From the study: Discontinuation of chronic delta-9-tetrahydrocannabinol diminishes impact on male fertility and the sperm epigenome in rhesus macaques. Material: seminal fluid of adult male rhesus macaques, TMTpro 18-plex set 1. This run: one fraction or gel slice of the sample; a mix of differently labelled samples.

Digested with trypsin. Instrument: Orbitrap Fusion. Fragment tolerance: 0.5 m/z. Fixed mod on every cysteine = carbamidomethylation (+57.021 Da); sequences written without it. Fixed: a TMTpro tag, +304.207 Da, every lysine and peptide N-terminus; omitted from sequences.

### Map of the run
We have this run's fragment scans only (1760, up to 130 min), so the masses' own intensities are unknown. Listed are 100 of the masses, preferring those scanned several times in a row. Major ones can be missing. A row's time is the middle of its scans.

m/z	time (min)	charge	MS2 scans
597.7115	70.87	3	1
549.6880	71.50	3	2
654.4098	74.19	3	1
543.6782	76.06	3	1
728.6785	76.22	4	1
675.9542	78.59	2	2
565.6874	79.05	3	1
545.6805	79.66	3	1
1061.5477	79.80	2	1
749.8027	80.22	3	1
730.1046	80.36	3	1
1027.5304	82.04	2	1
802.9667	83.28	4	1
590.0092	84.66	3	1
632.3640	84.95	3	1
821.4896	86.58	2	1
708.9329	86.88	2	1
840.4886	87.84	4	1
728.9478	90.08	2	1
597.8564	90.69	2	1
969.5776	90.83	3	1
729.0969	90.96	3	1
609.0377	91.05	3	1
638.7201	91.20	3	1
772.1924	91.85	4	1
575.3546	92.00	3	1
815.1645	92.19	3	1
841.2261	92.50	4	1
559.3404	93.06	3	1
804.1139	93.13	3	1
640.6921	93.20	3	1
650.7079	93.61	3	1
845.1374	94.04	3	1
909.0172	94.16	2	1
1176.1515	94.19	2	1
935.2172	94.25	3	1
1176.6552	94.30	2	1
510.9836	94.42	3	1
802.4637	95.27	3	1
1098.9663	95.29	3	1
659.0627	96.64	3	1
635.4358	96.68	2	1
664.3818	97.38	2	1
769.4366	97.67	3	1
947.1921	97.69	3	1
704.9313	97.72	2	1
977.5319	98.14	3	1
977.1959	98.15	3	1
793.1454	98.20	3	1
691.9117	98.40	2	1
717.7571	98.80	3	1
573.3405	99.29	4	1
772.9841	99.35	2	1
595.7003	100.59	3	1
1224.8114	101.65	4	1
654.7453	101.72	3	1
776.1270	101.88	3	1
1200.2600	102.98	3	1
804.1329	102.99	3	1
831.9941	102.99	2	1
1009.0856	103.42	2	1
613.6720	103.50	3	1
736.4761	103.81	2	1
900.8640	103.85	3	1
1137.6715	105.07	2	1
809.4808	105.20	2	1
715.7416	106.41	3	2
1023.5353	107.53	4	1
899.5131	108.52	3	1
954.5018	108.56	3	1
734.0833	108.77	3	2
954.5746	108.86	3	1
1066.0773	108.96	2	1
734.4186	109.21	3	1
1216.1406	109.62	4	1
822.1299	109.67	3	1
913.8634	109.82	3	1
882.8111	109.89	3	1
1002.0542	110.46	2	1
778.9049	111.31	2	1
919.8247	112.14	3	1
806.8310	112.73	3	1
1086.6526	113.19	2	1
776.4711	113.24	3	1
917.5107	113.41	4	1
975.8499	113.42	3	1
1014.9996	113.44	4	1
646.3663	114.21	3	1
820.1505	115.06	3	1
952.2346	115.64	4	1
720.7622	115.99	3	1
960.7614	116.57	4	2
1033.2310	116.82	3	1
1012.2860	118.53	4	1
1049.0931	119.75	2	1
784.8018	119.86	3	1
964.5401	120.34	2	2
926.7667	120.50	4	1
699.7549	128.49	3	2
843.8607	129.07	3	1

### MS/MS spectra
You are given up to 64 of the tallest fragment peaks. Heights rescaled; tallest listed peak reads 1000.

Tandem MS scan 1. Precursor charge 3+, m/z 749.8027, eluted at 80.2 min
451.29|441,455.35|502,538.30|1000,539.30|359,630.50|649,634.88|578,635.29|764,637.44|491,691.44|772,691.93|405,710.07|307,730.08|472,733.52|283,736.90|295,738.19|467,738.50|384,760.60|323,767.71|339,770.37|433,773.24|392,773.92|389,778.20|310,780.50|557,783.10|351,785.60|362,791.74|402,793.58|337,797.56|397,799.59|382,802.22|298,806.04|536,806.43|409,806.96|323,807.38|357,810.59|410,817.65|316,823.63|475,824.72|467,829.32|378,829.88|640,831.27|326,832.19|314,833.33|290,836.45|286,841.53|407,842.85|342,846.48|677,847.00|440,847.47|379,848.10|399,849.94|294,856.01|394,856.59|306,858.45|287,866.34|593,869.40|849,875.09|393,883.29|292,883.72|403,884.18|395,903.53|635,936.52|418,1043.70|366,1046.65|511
Plausible peptides: {"GKDVFIIQTVSK": 0.99}
From: Phosphoribosyl pyrophosphate synthase-associated protein 2 (PRPSAP2, A0A5F8ALD5)
Peak identities: [(451.29, "y1"), (538.30, "y2"), (539.30, "y2 M+1"), (634.88, "b6 2+"), (637.44, "y3"), (691.44, "b7 2+"), (738.50, "y4"), (806.04, "b9 2+"), (866.34, "y5")]

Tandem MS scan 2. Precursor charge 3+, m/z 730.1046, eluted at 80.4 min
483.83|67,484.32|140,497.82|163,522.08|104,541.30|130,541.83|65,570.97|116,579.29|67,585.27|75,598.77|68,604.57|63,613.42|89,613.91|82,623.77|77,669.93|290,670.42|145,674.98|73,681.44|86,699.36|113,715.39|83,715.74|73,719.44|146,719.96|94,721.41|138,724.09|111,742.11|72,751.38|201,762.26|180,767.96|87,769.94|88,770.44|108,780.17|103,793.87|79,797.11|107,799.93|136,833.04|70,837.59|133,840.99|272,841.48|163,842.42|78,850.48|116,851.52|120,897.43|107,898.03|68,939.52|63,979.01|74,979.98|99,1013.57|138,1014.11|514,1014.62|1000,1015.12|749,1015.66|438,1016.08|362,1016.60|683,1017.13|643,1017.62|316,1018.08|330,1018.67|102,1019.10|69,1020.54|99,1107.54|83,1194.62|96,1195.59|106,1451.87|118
Plausible peptides: {"KSGLSSGLVTAALYGR": 0.99}
From: Biotinidase (BTD, A0A1D5Q9Y5)
Peak identities: [(497.82, "b4 2+"), (541.30, "b5 2+"), (579.29, "y5"), (613.42, "b7 2+"), (669.93, "b8 2+"), (719.44, "b9 2+"), (751.38, "y7"), (770.44, "b10 2+"), (840.99, "b12 2+"), (850.48, "y8"), (897.43, "b13 2+"), (979.01, "b14 2+"), (1020.54, "y10"), (1107.54, "y11"), (1194.62, "y12"), (1451.87, "y15")]

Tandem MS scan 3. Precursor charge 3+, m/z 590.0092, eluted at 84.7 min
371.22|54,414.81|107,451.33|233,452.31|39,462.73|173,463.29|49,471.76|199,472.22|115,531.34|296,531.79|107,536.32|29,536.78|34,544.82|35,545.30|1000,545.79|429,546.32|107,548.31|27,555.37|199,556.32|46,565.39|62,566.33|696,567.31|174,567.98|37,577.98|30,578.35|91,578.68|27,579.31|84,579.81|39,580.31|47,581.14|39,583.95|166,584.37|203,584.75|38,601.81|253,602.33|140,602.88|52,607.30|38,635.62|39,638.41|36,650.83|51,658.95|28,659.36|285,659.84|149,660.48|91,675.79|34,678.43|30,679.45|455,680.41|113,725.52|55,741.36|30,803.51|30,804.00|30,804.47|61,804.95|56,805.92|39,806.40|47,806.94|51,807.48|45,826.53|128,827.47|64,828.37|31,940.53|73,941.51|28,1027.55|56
Plausible peptides: {"LHWSNFLDK": 0.99}
From: Carbonic anhydrase (CA4, F6PNY6)
Peak identities: [(414.81, "b4 2+"), (451.33, "y1"), (452.31, "y1 M+1"), (471.76, "b5 2+"), (545.30, "b6 2+"), (548.31, "y2-H2O"), (555.37, "b2"), (556.32, "b2 M+1"), (566.33, "y2"), (567.31, "y2 M+1"), (584.37, "precursor-H2O 3+"), (601.81, "b7 2+"), (607.30, "y7 2+"), (659.36, "b8 2+"), (679.45, "y3"), (680.41, "y3 M+1"), (741.36, "b3"), (826.53, "y4"), (827.47, "y4 M+1"), (940.53, "y5"), (941.51, "y5 M+1"), (1027.55, "y6")]

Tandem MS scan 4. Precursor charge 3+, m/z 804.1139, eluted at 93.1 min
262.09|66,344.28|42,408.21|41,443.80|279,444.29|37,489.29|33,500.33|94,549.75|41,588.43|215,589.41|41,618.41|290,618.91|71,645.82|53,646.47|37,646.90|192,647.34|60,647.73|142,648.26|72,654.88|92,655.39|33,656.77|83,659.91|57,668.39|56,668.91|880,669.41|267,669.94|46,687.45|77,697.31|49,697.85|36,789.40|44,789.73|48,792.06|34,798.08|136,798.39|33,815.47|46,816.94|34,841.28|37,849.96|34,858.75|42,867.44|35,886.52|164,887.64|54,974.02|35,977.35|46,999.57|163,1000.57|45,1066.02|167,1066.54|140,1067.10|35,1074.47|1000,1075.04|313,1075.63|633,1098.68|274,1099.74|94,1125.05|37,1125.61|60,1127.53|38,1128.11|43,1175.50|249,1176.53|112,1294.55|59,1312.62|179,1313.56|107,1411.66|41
Plausible peptides: {"IAVVQAIVHTPGGWAAASDSR": 0.99}
From: Glutathione hydrolase (LOC700936, A0A5F7ZVA7)
Peak identities: [(262.09, "y2"), (443.80, "b6 2+"), (500.33, "b7 2+"), (588.43, "y12 2+ or b3"), (618.41, "b9 2+"), (656.77, "y13 2+"), (659.91, "b10-H2O 2+"), (668.91, "b10 2+"), (687.45, "b4"), (697.31, "y14-H2O 2+"), (789.40, "y16-H2O 2+"), (815.47, "b5"), (867.44, "b14 2+"), (886.52, "b6"), (887.64, "b6 M+1"), (974.02, "b17 2+"), (977.35, "y10"), (999.57, "b7"), (1000.57, "b7 M+1"), (1066.02, "b19-H2O 2+"), (1074.47, "y11"), (1075.04, "b19 2+"), (1098.68, "b8"), (1099.74, "b8 M+1"), (1175.50, "y12"), (1176.53, "y12 M+1"), (1294.55, "y13-H2O"), (1312.62, "y13"), (1313.56, "y13 M+1"), (1411.66, "y14")]

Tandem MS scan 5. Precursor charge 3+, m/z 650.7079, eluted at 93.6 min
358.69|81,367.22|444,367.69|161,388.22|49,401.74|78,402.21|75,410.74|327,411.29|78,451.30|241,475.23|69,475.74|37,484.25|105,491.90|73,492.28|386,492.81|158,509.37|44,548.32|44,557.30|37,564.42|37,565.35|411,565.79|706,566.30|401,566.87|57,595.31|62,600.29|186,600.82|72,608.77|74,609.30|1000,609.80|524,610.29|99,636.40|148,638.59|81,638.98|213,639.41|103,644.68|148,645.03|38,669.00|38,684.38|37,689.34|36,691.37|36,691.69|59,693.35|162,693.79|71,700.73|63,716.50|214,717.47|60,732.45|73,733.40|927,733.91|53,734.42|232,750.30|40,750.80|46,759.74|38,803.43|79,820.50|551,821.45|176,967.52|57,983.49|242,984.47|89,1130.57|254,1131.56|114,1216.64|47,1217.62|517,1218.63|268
Plausible peptides: {"GFPTIYFSPANK": 0.99}
From: Protein disulfide-isomerase (PDIA3, F6W4X0)
Peak identities: [(367.22, "y4 2+"), (410.74, "y5 2+ or b5 2+"), (451.30, "y1"), (484.25, "y6 2+"), (492.28, "b6 2+"), (509.37, "b2"), (548.32, "y2-NH3"), (565.35, "y2"), (565.79, "y7 2+ or b7 2+"), (600.29, "b8-H2O 2+"), (609.30, "b8 2+"), (636.40, "y3"), (644.68, "precursor-H2O 3+"), (684.38, "b10-H2O 2+"), (689.34, "b4-H2O"), (693.35, "b10 2+"), (716.50, "y4-NH3"), (717.47, "y4-NH3 M+1"), (733.40, "y4"), (750.30, "b11 2+"), (820.50, "y5 or b5"), (967.52, "y6"), (983.49, "b6"), (984.47, "b6 M+1"), (1130.57, "y7 or b7"), (1217.62, "b8"), (1218.63, "b8 M+1")]

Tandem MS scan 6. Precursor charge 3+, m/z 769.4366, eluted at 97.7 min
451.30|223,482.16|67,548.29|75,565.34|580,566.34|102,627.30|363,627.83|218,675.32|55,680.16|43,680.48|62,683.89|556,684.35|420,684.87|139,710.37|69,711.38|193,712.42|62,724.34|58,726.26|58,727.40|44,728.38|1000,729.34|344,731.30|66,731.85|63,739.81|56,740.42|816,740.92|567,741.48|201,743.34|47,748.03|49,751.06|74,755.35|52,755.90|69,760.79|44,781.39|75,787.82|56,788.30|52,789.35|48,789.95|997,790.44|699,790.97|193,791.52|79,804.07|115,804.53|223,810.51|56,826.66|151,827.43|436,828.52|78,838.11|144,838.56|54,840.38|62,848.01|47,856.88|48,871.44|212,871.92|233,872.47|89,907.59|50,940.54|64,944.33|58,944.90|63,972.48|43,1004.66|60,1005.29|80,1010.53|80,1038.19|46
Plausible peptides: {"DIFTTQNELLVYNK": 0.99}
From: Semenogelin-2 (SEMG2, Q95196)
Peak identities: [(451.30, "y1"), (565.34, "y2"), (566.34, "y2 M+1"), (627.30, "b8 2+"), (680.48, "b3"), (683.89, "b9 2+"), (711.38, "y3-NH3"), (712.42, "y3-NH3 M+1"), (728.38, "y3"), (729.34, "y3 M+1"), (740.42, "b10 2+"), (781.39, "b4"), (789.95, "b11 2+"), (827.43, "y4"), (828.52, "y4 M+1"), (871.92, "b12 2+"), (940.54, "y5"), (1010.53, "b6")]

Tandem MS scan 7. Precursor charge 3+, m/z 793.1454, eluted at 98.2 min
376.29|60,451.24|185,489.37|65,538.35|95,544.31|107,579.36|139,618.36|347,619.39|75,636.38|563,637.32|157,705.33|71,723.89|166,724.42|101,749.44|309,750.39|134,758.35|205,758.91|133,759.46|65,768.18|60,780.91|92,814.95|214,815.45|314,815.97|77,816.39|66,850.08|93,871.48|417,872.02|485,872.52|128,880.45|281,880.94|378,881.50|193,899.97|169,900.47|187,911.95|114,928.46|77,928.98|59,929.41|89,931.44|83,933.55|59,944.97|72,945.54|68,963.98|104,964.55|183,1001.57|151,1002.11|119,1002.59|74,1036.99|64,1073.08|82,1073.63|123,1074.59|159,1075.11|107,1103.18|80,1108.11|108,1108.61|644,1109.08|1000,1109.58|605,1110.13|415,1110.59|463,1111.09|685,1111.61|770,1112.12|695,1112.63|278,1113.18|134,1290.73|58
Plausible peptides: {"ALESPERPFLAILGGAK": 0.99}
From: Phosphoglycerate kinase (PGK1, I0FSL5)
Peak identities: [(376.29, "b1"), (451.24, "y1"), (489.37, "b2"), (544.31, "b7 2+"), (579.36, "y3"), (618.36, "b3"), (636.38, "y4"), (637.32, "y4 M+1"), (705.33, "b4"), (723.89, "y11 2+"), (749.44, "y5"), (750.39, "y5 M+1"), (758.35, "b11 2+"), (815.45, "b12 2+"), (871.48, "b13 2+"), (880.94, "y14 2+"), (900.47, "b14 2+"), (928.46, "b15 2+"), (931.44, "b6"), (933.55, "y7"), (944.97, "y15 2+"), (964.55, "b16 2+"), (1001.57, "y16 2+"), (1290.73, "y10")]

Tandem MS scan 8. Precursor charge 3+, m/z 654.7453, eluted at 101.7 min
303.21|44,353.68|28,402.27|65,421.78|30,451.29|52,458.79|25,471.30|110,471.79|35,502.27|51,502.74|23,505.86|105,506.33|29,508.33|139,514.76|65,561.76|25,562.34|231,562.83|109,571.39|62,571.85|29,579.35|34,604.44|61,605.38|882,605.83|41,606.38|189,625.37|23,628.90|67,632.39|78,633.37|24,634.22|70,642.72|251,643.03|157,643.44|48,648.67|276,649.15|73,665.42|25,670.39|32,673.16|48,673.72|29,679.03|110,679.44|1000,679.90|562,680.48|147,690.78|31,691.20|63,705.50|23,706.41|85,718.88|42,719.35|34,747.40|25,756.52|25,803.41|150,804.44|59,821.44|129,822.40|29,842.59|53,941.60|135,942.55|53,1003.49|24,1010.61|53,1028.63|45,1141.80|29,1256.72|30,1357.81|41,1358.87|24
Plausible peptides: {"ILTPLVSLDTPGK": 0.99}
From: Glyoxalase domain-containing protein 4 (GLOD4, H9EV69)
Peak identities: [(303.21, "y3 2+"), (353.68, "y4 2+"), (451.29, "y1"), (471.30, "b6 2+"), (505.86, "b7-H2O 2+"), (508.33, "y2"), (562.34, "b8-H2O 2+"), (571.39, "b8 2+"), (604.44, "a3"), (605.38, "y3"), (628.90, "b9 2+"), (632.39, "b3"), (633.37, "b3 M+1"), (648.67, "precursor-H2O 3+"), (670.39, "b10-H2O 2+"), (679.44, "b10 2+"), (706.41, "y4"), (718.88, "b11-H2O 2+"), (747.40, "b12-H2O 2+"), (756.52, "b12 2+"), (803.41, "y5-H2O"), (821.44, "y5"), (822.40, "y5 M+1"), (842.59, "b5"), (941.60, "b6"), (942.55, "b6 M+1"), (1010.61, "b7-H2O"), (1028.63, "b7"), (1141.80, "b8"), (1256.72, "b9"), (1357.81, "b10"), (1358.87, "b10 M+1")]

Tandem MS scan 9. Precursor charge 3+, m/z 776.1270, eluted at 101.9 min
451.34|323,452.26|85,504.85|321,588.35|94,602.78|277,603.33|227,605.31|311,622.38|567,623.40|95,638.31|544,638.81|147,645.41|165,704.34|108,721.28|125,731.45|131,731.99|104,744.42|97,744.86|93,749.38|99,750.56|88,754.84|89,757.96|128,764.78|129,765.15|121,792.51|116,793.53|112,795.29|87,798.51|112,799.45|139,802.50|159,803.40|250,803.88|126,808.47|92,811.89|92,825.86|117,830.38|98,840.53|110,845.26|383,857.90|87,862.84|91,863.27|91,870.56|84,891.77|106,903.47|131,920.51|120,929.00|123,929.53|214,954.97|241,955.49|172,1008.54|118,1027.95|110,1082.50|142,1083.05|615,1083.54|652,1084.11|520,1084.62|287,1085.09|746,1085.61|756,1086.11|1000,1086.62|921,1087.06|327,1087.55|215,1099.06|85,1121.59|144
Plausible peptides: {"LALENYITALQAVPPRPR": 0.99}
From: Amyloid-beta A4 protein (EGK_13348, A0A8J8XRV9)
Peak identities: [(603.33, "y11 2+"), (622.38, "y5"), (623.40, "y5 M+1"), (638.31, "b9-H2O 2+"), (721.28, "y6"), (731.45, "b4"), (792.51, "y7"), (798.51, "y14 2+"), (803.40, "b12 2+"), (845.26, "b5"), (863.27, "y15 2+"), (903.47, "y8-NH3"), (920.51, "y8"), (954.97, "y17 2+"), (1008.54, "b6"), (1121.59, "b7")]

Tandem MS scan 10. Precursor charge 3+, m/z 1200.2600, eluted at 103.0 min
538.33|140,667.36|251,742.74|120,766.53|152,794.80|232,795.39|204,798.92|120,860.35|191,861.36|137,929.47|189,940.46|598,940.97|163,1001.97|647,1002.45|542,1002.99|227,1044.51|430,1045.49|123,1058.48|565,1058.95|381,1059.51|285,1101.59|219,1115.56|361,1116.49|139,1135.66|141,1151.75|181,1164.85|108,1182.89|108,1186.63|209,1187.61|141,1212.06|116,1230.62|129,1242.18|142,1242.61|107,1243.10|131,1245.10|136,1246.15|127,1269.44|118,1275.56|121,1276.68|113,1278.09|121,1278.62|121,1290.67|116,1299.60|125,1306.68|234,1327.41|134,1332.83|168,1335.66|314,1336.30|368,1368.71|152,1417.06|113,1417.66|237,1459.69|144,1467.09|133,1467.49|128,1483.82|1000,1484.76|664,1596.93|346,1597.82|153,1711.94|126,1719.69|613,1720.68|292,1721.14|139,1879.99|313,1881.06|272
Plausible peptides: {"SHCLAEVENDEMPADLPSLAADYVESK": 0.99}
From: Albumin (ALB, Q28522)
Peak identities: [(538.33, "y2"), (667.36, "y3"), (766.53, "y4"), (794.80, "b11 2+"), (798.92, "y12 2+"), (860.35, "b12 2+"), (929.47, "y5"), (940.46, "y15 2+"), (1001.97, "b15 2+"), (1002.45, "b6"), (1044.51, "y6"), (1045.49, "y6 M+1"), (1058.48, "b16 2+"), (1101.59, "b7"), (1115.56, "y7"), (1116.49, "y7 M+1"), (1186.63, "y8"), (1187.61, "y8 M+1"), (1230.62, "b8"), (1242.61, "b20 2+"), (1278.09, "b21 2+"), (1299.60, "y21 2+ or y9"), (1335.66, "b22 2+"), (1368.71, "y10-H2O"), (1417.06, "b23 2+"), (1459.69, "b10"), (1467.09, "b24 2+"), (1483.82, "y11"), (1484.76, "y11 M+1"), (1596.93, "y12"), (1597.82, "y12 M+1"), (1711.94, "y13"), (1719.69, "b12"), (1720.68, "b12 M+1"), (1879.99, "y15"), (1881.06, "y15 M+1")]

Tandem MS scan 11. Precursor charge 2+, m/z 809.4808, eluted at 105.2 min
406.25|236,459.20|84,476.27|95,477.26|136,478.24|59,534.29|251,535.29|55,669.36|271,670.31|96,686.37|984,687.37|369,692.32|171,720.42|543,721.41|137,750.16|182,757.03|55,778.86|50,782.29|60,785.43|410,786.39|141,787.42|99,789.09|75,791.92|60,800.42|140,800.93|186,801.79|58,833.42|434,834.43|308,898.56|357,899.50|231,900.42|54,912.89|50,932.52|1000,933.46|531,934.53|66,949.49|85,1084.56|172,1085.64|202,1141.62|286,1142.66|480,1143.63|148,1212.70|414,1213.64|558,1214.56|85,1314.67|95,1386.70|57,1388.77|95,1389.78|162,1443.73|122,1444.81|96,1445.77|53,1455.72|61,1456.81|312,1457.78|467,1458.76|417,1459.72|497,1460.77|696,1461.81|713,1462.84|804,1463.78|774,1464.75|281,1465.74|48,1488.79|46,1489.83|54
Plausible peptides: {"TAGWIVPIGMLR": 0.99}
From: Lactotransferrin (LTF, F7BYZ5)
Peak identities: [(406.25, "b1"), (459.20, "y4-NH3 or b2-H2O"), (476.27, "y4"), (477.26, "b2"), (478.24, "b2 M+1"), (534.29, "b3"), (535.29, "b3 M+1"), (669.36, "y6-NH3"), (670.31, "y6-NH3 M+1"), (686.37, "y6"), (687.37, "y6 M+1"), (692.32, "a4"), (720.42, "b4"), (721.41, "b4 M+1"), (785.43, "y7"), (786.39, "y7 M+1"), (800.42, "precursor-H2O 2+"), (833.42, "b5"), (898.56, "y8"), (899.50, "y8 M+1"), (932.52, "b6"), (933.46, "b6 M+1"), (1084.56, "y9"), (1141.62, "y10"), (1142.66, "b8"), (1143.63, "b8 M+1"), (1212.70, "y11"), (1443.73, "b11"), (1444.81, "b11 M+1")]

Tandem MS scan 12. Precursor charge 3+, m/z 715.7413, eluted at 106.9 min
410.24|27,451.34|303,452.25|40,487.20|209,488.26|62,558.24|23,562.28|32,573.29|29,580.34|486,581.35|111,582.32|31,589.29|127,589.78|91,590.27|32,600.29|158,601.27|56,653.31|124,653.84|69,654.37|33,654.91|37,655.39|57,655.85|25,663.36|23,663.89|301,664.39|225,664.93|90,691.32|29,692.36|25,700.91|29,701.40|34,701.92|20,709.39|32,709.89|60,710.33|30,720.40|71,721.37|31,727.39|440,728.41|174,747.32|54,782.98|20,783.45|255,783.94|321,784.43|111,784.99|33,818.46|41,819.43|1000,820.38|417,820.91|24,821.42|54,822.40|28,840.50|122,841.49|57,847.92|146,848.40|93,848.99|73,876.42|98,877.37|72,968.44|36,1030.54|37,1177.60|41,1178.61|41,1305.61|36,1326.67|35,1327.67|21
Plausible peptides: {"PGGGFVPNFQLFEK": 0.99}
From: Glutathione peroxidase (GPX5, F6Q074)
Peak identities: [(451.34, "y1"), (452.25, "y1 M+1"), (573.29, "b4"), (580.34, "y2"), (581.35, "y2 M+1"), (589.29, "b9 2+"), (653.31, "b10 2+"), (663.89, "y8 2+"), (700.91, "b11-H2O 2+"), (709.39, "y3-H2O"), (720.40, "b5"), (721.37, "b5 M+1"), (727.39, "y3"), (728.41, "y3 M+1"), (783.45, "b12 2+"), (819.43, "b6"), (820.38, "b6 M+1"), (840.50, "y4"), (841.49, "y4 M+1"), (847.92, "b13 2+"), (1030.54, "b8"), (1177.60, "b9"), (1305.61, "b10"), (1326.67, "y8"), (1327.67, "y8 M+1")]

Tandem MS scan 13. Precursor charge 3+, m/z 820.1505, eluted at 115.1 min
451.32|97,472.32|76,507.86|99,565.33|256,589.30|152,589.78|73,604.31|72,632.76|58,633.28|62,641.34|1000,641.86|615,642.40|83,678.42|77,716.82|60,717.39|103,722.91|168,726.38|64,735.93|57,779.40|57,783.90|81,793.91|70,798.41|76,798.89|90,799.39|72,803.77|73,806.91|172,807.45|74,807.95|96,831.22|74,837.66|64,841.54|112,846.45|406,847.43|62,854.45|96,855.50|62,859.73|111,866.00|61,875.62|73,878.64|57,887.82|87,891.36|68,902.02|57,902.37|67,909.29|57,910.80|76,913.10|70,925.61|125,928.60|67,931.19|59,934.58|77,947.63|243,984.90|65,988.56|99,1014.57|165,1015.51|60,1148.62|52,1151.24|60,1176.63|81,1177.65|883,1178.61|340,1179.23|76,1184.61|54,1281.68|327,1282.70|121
Plausible peptides: {"IVSLEPAYPPVFYLNK": 0.99}
From: HDGC (EGK_09612, G7NKJ7)
Peak identities: [(451.32, "y1"), (507.86, "b7 2+"), (565.33, "y2"), (589.30, "b8 2+"), (604.31, "b3"), (641.34, "y8 2+"), (678.42, "y3"), (717.39, "b4"), (722.91, "y9 2+"), (735.93, "b11 2+"), (806.91, "y11 2+"), (841.54, "y4"), (846.45, "b5"), (847.43, "b5 M+1"), (925.61, "b6-H2O"), (947.63, "b14 2+"), (988.56, "y5"), (1014.57, "b7"), (1015.51, "b7 M+1"), (1177.65, "b8"), (1178.61, "b8 M+1"), (1184.61, "y7"), (1281.68, "y8"), (1282.70, "y8 M+1")]

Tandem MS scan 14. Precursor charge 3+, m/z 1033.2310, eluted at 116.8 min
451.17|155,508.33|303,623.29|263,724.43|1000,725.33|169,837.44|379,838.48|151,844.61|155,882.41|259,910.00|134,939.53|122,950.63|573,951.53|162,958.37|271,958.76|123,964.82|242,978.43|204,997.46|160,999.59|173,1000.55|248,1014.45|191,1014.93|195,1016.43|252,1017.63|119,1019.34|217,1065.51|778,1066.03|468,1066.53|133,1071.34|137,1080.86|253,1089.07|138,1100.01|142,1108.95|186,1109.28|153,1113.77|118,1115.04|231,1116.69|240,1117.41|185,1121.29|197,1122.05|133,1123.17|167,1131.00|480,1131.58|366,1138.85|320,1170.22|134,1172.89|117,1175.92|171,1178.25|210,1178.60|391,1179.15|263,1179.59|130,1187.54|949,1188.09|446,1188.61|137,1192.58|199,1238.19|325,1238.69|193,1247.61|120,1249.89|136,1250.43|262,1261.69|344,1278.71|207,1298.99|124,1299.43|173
Plausible peptides: {"VTFFGGSSSSPVNTFQTVLITDGK": 0.90}
From: Sushi, nidogen and EGF-like domain-containing protein 1 (SNED1, A0A1D5RH83)
Peak identities: [(508.33, "y2"), (623.29, "y3"), (724.43, "y4"), (725.33, "y4 M+1"), (837.44, "y5"), (950.63, "y6"), (951.53, "y6 M+1"), (1000.55, "b7"), (1065.51, "b18-H2O 2+"), (1131.00, "b19 2+"), (1178.60, "b20-H2O 2+"), (1187.54, "b20 2+"), (1238.19, "b21 2+"), (1261.69, "b10"), (1278.71, "y9")]

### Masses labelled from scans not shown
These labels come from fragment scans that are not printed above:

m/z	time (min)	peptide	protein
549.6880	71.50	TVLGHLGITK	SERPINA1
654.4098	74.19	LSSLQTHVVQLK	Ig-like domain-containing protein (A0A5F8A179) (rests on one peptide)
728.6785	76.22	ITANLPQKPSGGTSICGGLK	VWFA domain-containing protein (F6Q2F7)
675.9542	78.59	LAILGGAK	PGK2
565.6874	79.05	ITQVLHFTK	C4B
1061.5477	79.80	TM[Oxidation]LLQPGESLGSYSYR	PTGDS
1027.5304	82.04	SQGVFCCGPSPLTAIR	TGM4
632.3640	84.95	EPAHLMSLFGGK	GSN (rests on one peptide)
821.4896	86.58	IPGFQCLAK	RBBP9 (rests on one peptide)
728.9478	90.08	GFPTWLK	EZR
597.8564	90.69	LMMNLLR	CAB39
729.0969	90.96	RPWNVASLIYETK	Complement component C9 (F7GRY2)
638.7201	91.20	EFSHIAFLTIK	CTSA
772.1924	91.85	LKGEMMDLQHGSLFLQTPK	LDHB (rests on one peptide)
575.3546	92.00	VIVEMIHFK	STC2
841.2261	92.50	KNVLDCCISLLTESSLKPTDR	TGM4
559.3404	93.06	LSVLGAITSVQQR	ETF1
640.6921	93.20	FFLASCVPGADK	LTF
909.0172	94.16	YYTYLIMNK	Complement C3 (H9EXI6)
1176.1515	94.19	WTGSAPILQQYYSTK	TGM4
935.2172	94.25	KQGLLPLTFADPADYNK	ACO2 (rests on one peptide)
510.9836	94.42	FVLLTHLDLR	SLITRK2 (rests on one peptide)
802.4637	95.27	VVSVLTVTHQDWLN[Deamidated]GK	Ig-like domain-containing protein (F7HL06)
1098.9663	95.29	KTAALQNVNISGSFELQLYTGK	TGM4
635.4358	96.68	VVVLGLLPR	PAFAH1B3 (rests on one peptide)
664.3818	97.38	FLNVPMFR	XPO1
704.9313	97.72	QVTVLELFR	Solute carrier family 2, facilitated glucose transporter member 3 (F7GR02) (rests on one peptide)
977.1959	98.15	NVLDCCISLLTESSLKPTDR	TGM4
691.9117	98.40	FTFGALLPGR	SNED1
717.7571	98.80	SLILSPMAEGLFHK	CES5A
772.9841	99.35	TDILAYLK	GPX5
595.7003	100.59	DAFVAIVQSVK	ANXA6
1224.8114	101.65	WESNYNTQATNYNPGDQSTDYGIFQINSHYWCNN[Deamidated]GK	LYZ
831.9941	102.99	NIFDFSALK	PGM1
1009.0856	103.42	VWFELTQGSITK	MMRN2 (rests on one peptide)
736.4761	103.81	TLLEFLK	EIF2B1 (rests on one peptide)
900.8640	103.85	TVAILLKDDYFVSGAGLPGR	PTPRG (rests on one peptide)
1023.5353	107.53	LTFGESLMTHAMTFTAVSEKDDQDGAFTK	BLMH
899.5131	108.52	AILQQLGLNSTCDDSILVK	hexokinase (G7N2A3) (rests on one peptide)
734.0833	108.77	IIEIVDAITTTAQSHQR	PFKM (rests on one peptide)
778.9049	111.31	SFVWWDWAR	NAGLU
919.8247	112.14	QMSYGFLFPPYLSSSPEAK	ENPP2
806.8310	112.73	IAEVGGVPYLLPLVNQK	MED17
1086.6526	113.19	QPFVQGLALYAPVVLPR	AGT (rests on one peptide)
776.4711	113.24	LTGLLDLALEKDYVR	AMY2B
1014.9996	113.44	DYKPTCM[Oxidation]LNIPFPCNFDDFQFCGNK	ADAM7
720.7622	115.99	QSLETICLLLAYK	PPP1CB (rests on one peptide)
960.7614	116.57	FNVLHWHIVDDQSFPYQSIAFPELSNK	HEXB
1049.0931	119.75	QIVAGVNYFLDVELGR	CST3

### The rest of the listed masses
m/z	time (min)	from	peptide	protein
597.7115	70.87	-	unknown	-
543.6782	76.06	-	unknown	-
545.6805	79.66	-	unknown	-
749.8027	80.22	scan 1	GKDVFIIQTVSK	PRPSAP2
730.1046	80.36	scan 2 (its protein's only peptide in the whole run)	KSGLSSGLVTAALYGR	BTD (rests on one peptide)
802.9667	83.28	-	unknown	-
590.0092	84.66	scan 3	LHWSNFLDK	CA4
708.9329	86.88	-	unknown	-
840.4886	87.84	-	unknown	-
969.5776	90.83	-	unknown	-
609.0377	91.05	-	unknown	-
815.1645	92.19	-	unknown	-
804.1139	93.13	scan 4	IAVVQAIVHTPGGWAAASDSR	Glutathione hydrolase (A0A5F7ZVA7)
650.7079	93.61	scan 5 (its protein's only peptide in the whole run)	GFPTIYFSPANK	PDIA3 (rests on one peptide)
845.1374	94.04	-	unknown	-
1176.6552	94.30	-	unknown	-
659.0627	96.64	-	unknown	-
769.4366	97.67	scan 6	DIFTTQNELLVYNK	SEMG2
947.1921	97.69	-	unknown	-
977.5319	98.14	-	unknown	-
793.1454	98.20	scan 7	ALESPERPFLAILGGAK	PGK1
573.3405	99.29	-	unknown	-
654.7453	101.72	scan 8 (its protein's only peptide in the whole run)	ILTPLVSLDTPGK	GLOD4 (rests on one peptide)
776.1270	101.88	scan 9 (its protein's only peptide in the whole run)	LALENYITALQAVPPRPR	Amyloid-beta A4 protein (A0A8J8XRV9) (rests on one peptide)
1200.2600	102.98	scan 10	SHCLAEVENDEMPADLPSLAADYVESK	ALB
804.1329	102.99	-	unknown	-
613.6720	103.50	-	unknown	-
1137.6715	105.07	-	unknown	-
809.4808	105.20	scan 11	TAGWIVPIGMLR	LTF
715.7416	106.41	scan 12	PGGGFVPNFQLFEK	GPX5
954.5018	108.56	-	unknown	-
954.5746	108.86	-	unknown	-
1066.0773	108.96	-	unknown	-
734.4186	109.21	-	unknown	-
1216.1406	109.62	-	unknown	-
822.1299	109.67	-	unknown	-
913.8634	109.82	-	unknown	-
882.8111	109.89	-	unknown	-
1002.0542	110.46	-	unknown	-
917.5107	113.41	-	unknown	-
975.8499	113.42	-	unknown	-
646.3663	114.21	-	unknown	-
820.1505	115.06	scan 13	IVSLEPAYPPVFYLNK	HDGC (G7NKJ7)
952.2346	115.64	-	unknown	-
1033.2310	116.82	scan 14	VTFFGGSSSSPVNTFQTVLITDGK	SNED1
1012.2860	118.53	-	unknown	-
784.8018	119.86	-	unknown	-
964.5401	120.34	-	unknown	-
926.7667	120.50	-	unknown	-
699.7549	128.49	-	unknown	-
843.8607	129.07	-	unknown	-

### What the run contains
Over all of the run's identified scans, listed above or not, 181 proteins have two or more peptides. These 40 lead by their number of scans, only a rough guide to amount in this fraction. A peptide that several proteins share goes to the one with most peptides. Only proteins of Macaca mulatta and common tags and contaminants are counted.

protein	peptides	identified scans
Protein-glutamine gamma-glutamyltransferase 4 (TGM4, A0A5F8AHV0)	41	105
Albumin (ALB, Q28522)	31	44
acid phosphatase (ACP3, F7FVP6)	9	36
Serpin family A member 5 (SERPINA5, A0A5F8AF89)	15	24
Carboxylic ester hydrolase (CES5A, F7AIM4)	11	21
Prostate-specific antigen (KLK3, P33619)	7	17
Serpin family A member 3 (SERPINA3, F6SL92)	7	17
Cystatin-C (CST3, O19092)	7	15
Complement C3 (C3, H9EXI6)	10	12
Alpha-1-antitrypsin (SERPINA1, F6U0C8)	6	12
Plasma protease C1 inhibitor (SERPING1, F7F4G6)	9	11
Lactotransferrin (LTF, F7BYZ5)	7	11
Beta-hexosaminidase (HEXB, A0A5F7ZGX4)	5	11
Phosphoglycerate kinase (PGK2, F7H0D2)	5	10
Lipocalin 2 (LCN2, H9H4D4)	9	9
Ig-like domain-containing protein (F7HL06)	6	9
Prostaglandin-H2 D-isomerase (PTGDS, F7EEW0)	7	8
Clusterin (CLU, A0A5F7ZJ02)	5	7
Glutathione peroxidase (GPX5, F6Q074)	5	7
Complement component C7 (C7, A0A1D5Q0A8)	5	6
Sulfhydryl oxidase (QSOX1, H9YYW9)	5	6
Phosphatidylethanolamine binding protein 4 (PEBP4, F6S0N0)	5	6
Serpin family F member 1 (SERPINF1, F6ZGR2)	4	6
Lysosomal alpha-glucosidase (GAA, F7AD90)	5	5
Serotransferrin (TF, F7DHR8)	5	5
Extracellular matrix protein 1 (ECM1, A0A5K1UPK1)	5	5
FAM3 metabolism regulating signaling molecule D (FAM3D, A0A5F7ZB60)	5	5
Pentraxin family member (APCS, F7H1V9)	5	5
Ectonucleotide pyrophosphatase/phosphodiesterase family member 3 (EGK_15350, G7MQD3)	4	5
ADAM metallopeptidase domain 7 (ADAM7, A0A5K1VF20)	2	5
Low-density lipoprotein receptor-related protein 2 (LRP2, A0A5F8ALS4)	4	4
Complement C4-B preproprotein (C4B, H9YW54)	4	4
Alpha-mannosidase 2C1 (MAN2C1, I0FGW0)	4	4
Heat shock 70 kDa protein 4L (HSPA4L, A0A1D5R641)	4	4
Semenogelin II (A0A5F8AN13)	4	4
Beta-hexosaminidase (HEXA, F7GQ07)	4	4
Vitamin D-binding protein (GC, F6WR51)	4	4
Serpin family A member 4 (SERPINA4, A0A5F7ZU91)	4	4
Peptidase S1 domain-containing protein (EGK_12957, G7NQN4)	4	4
Calcium-binding protein 39 (CAB39, F6Y0R1)	4	4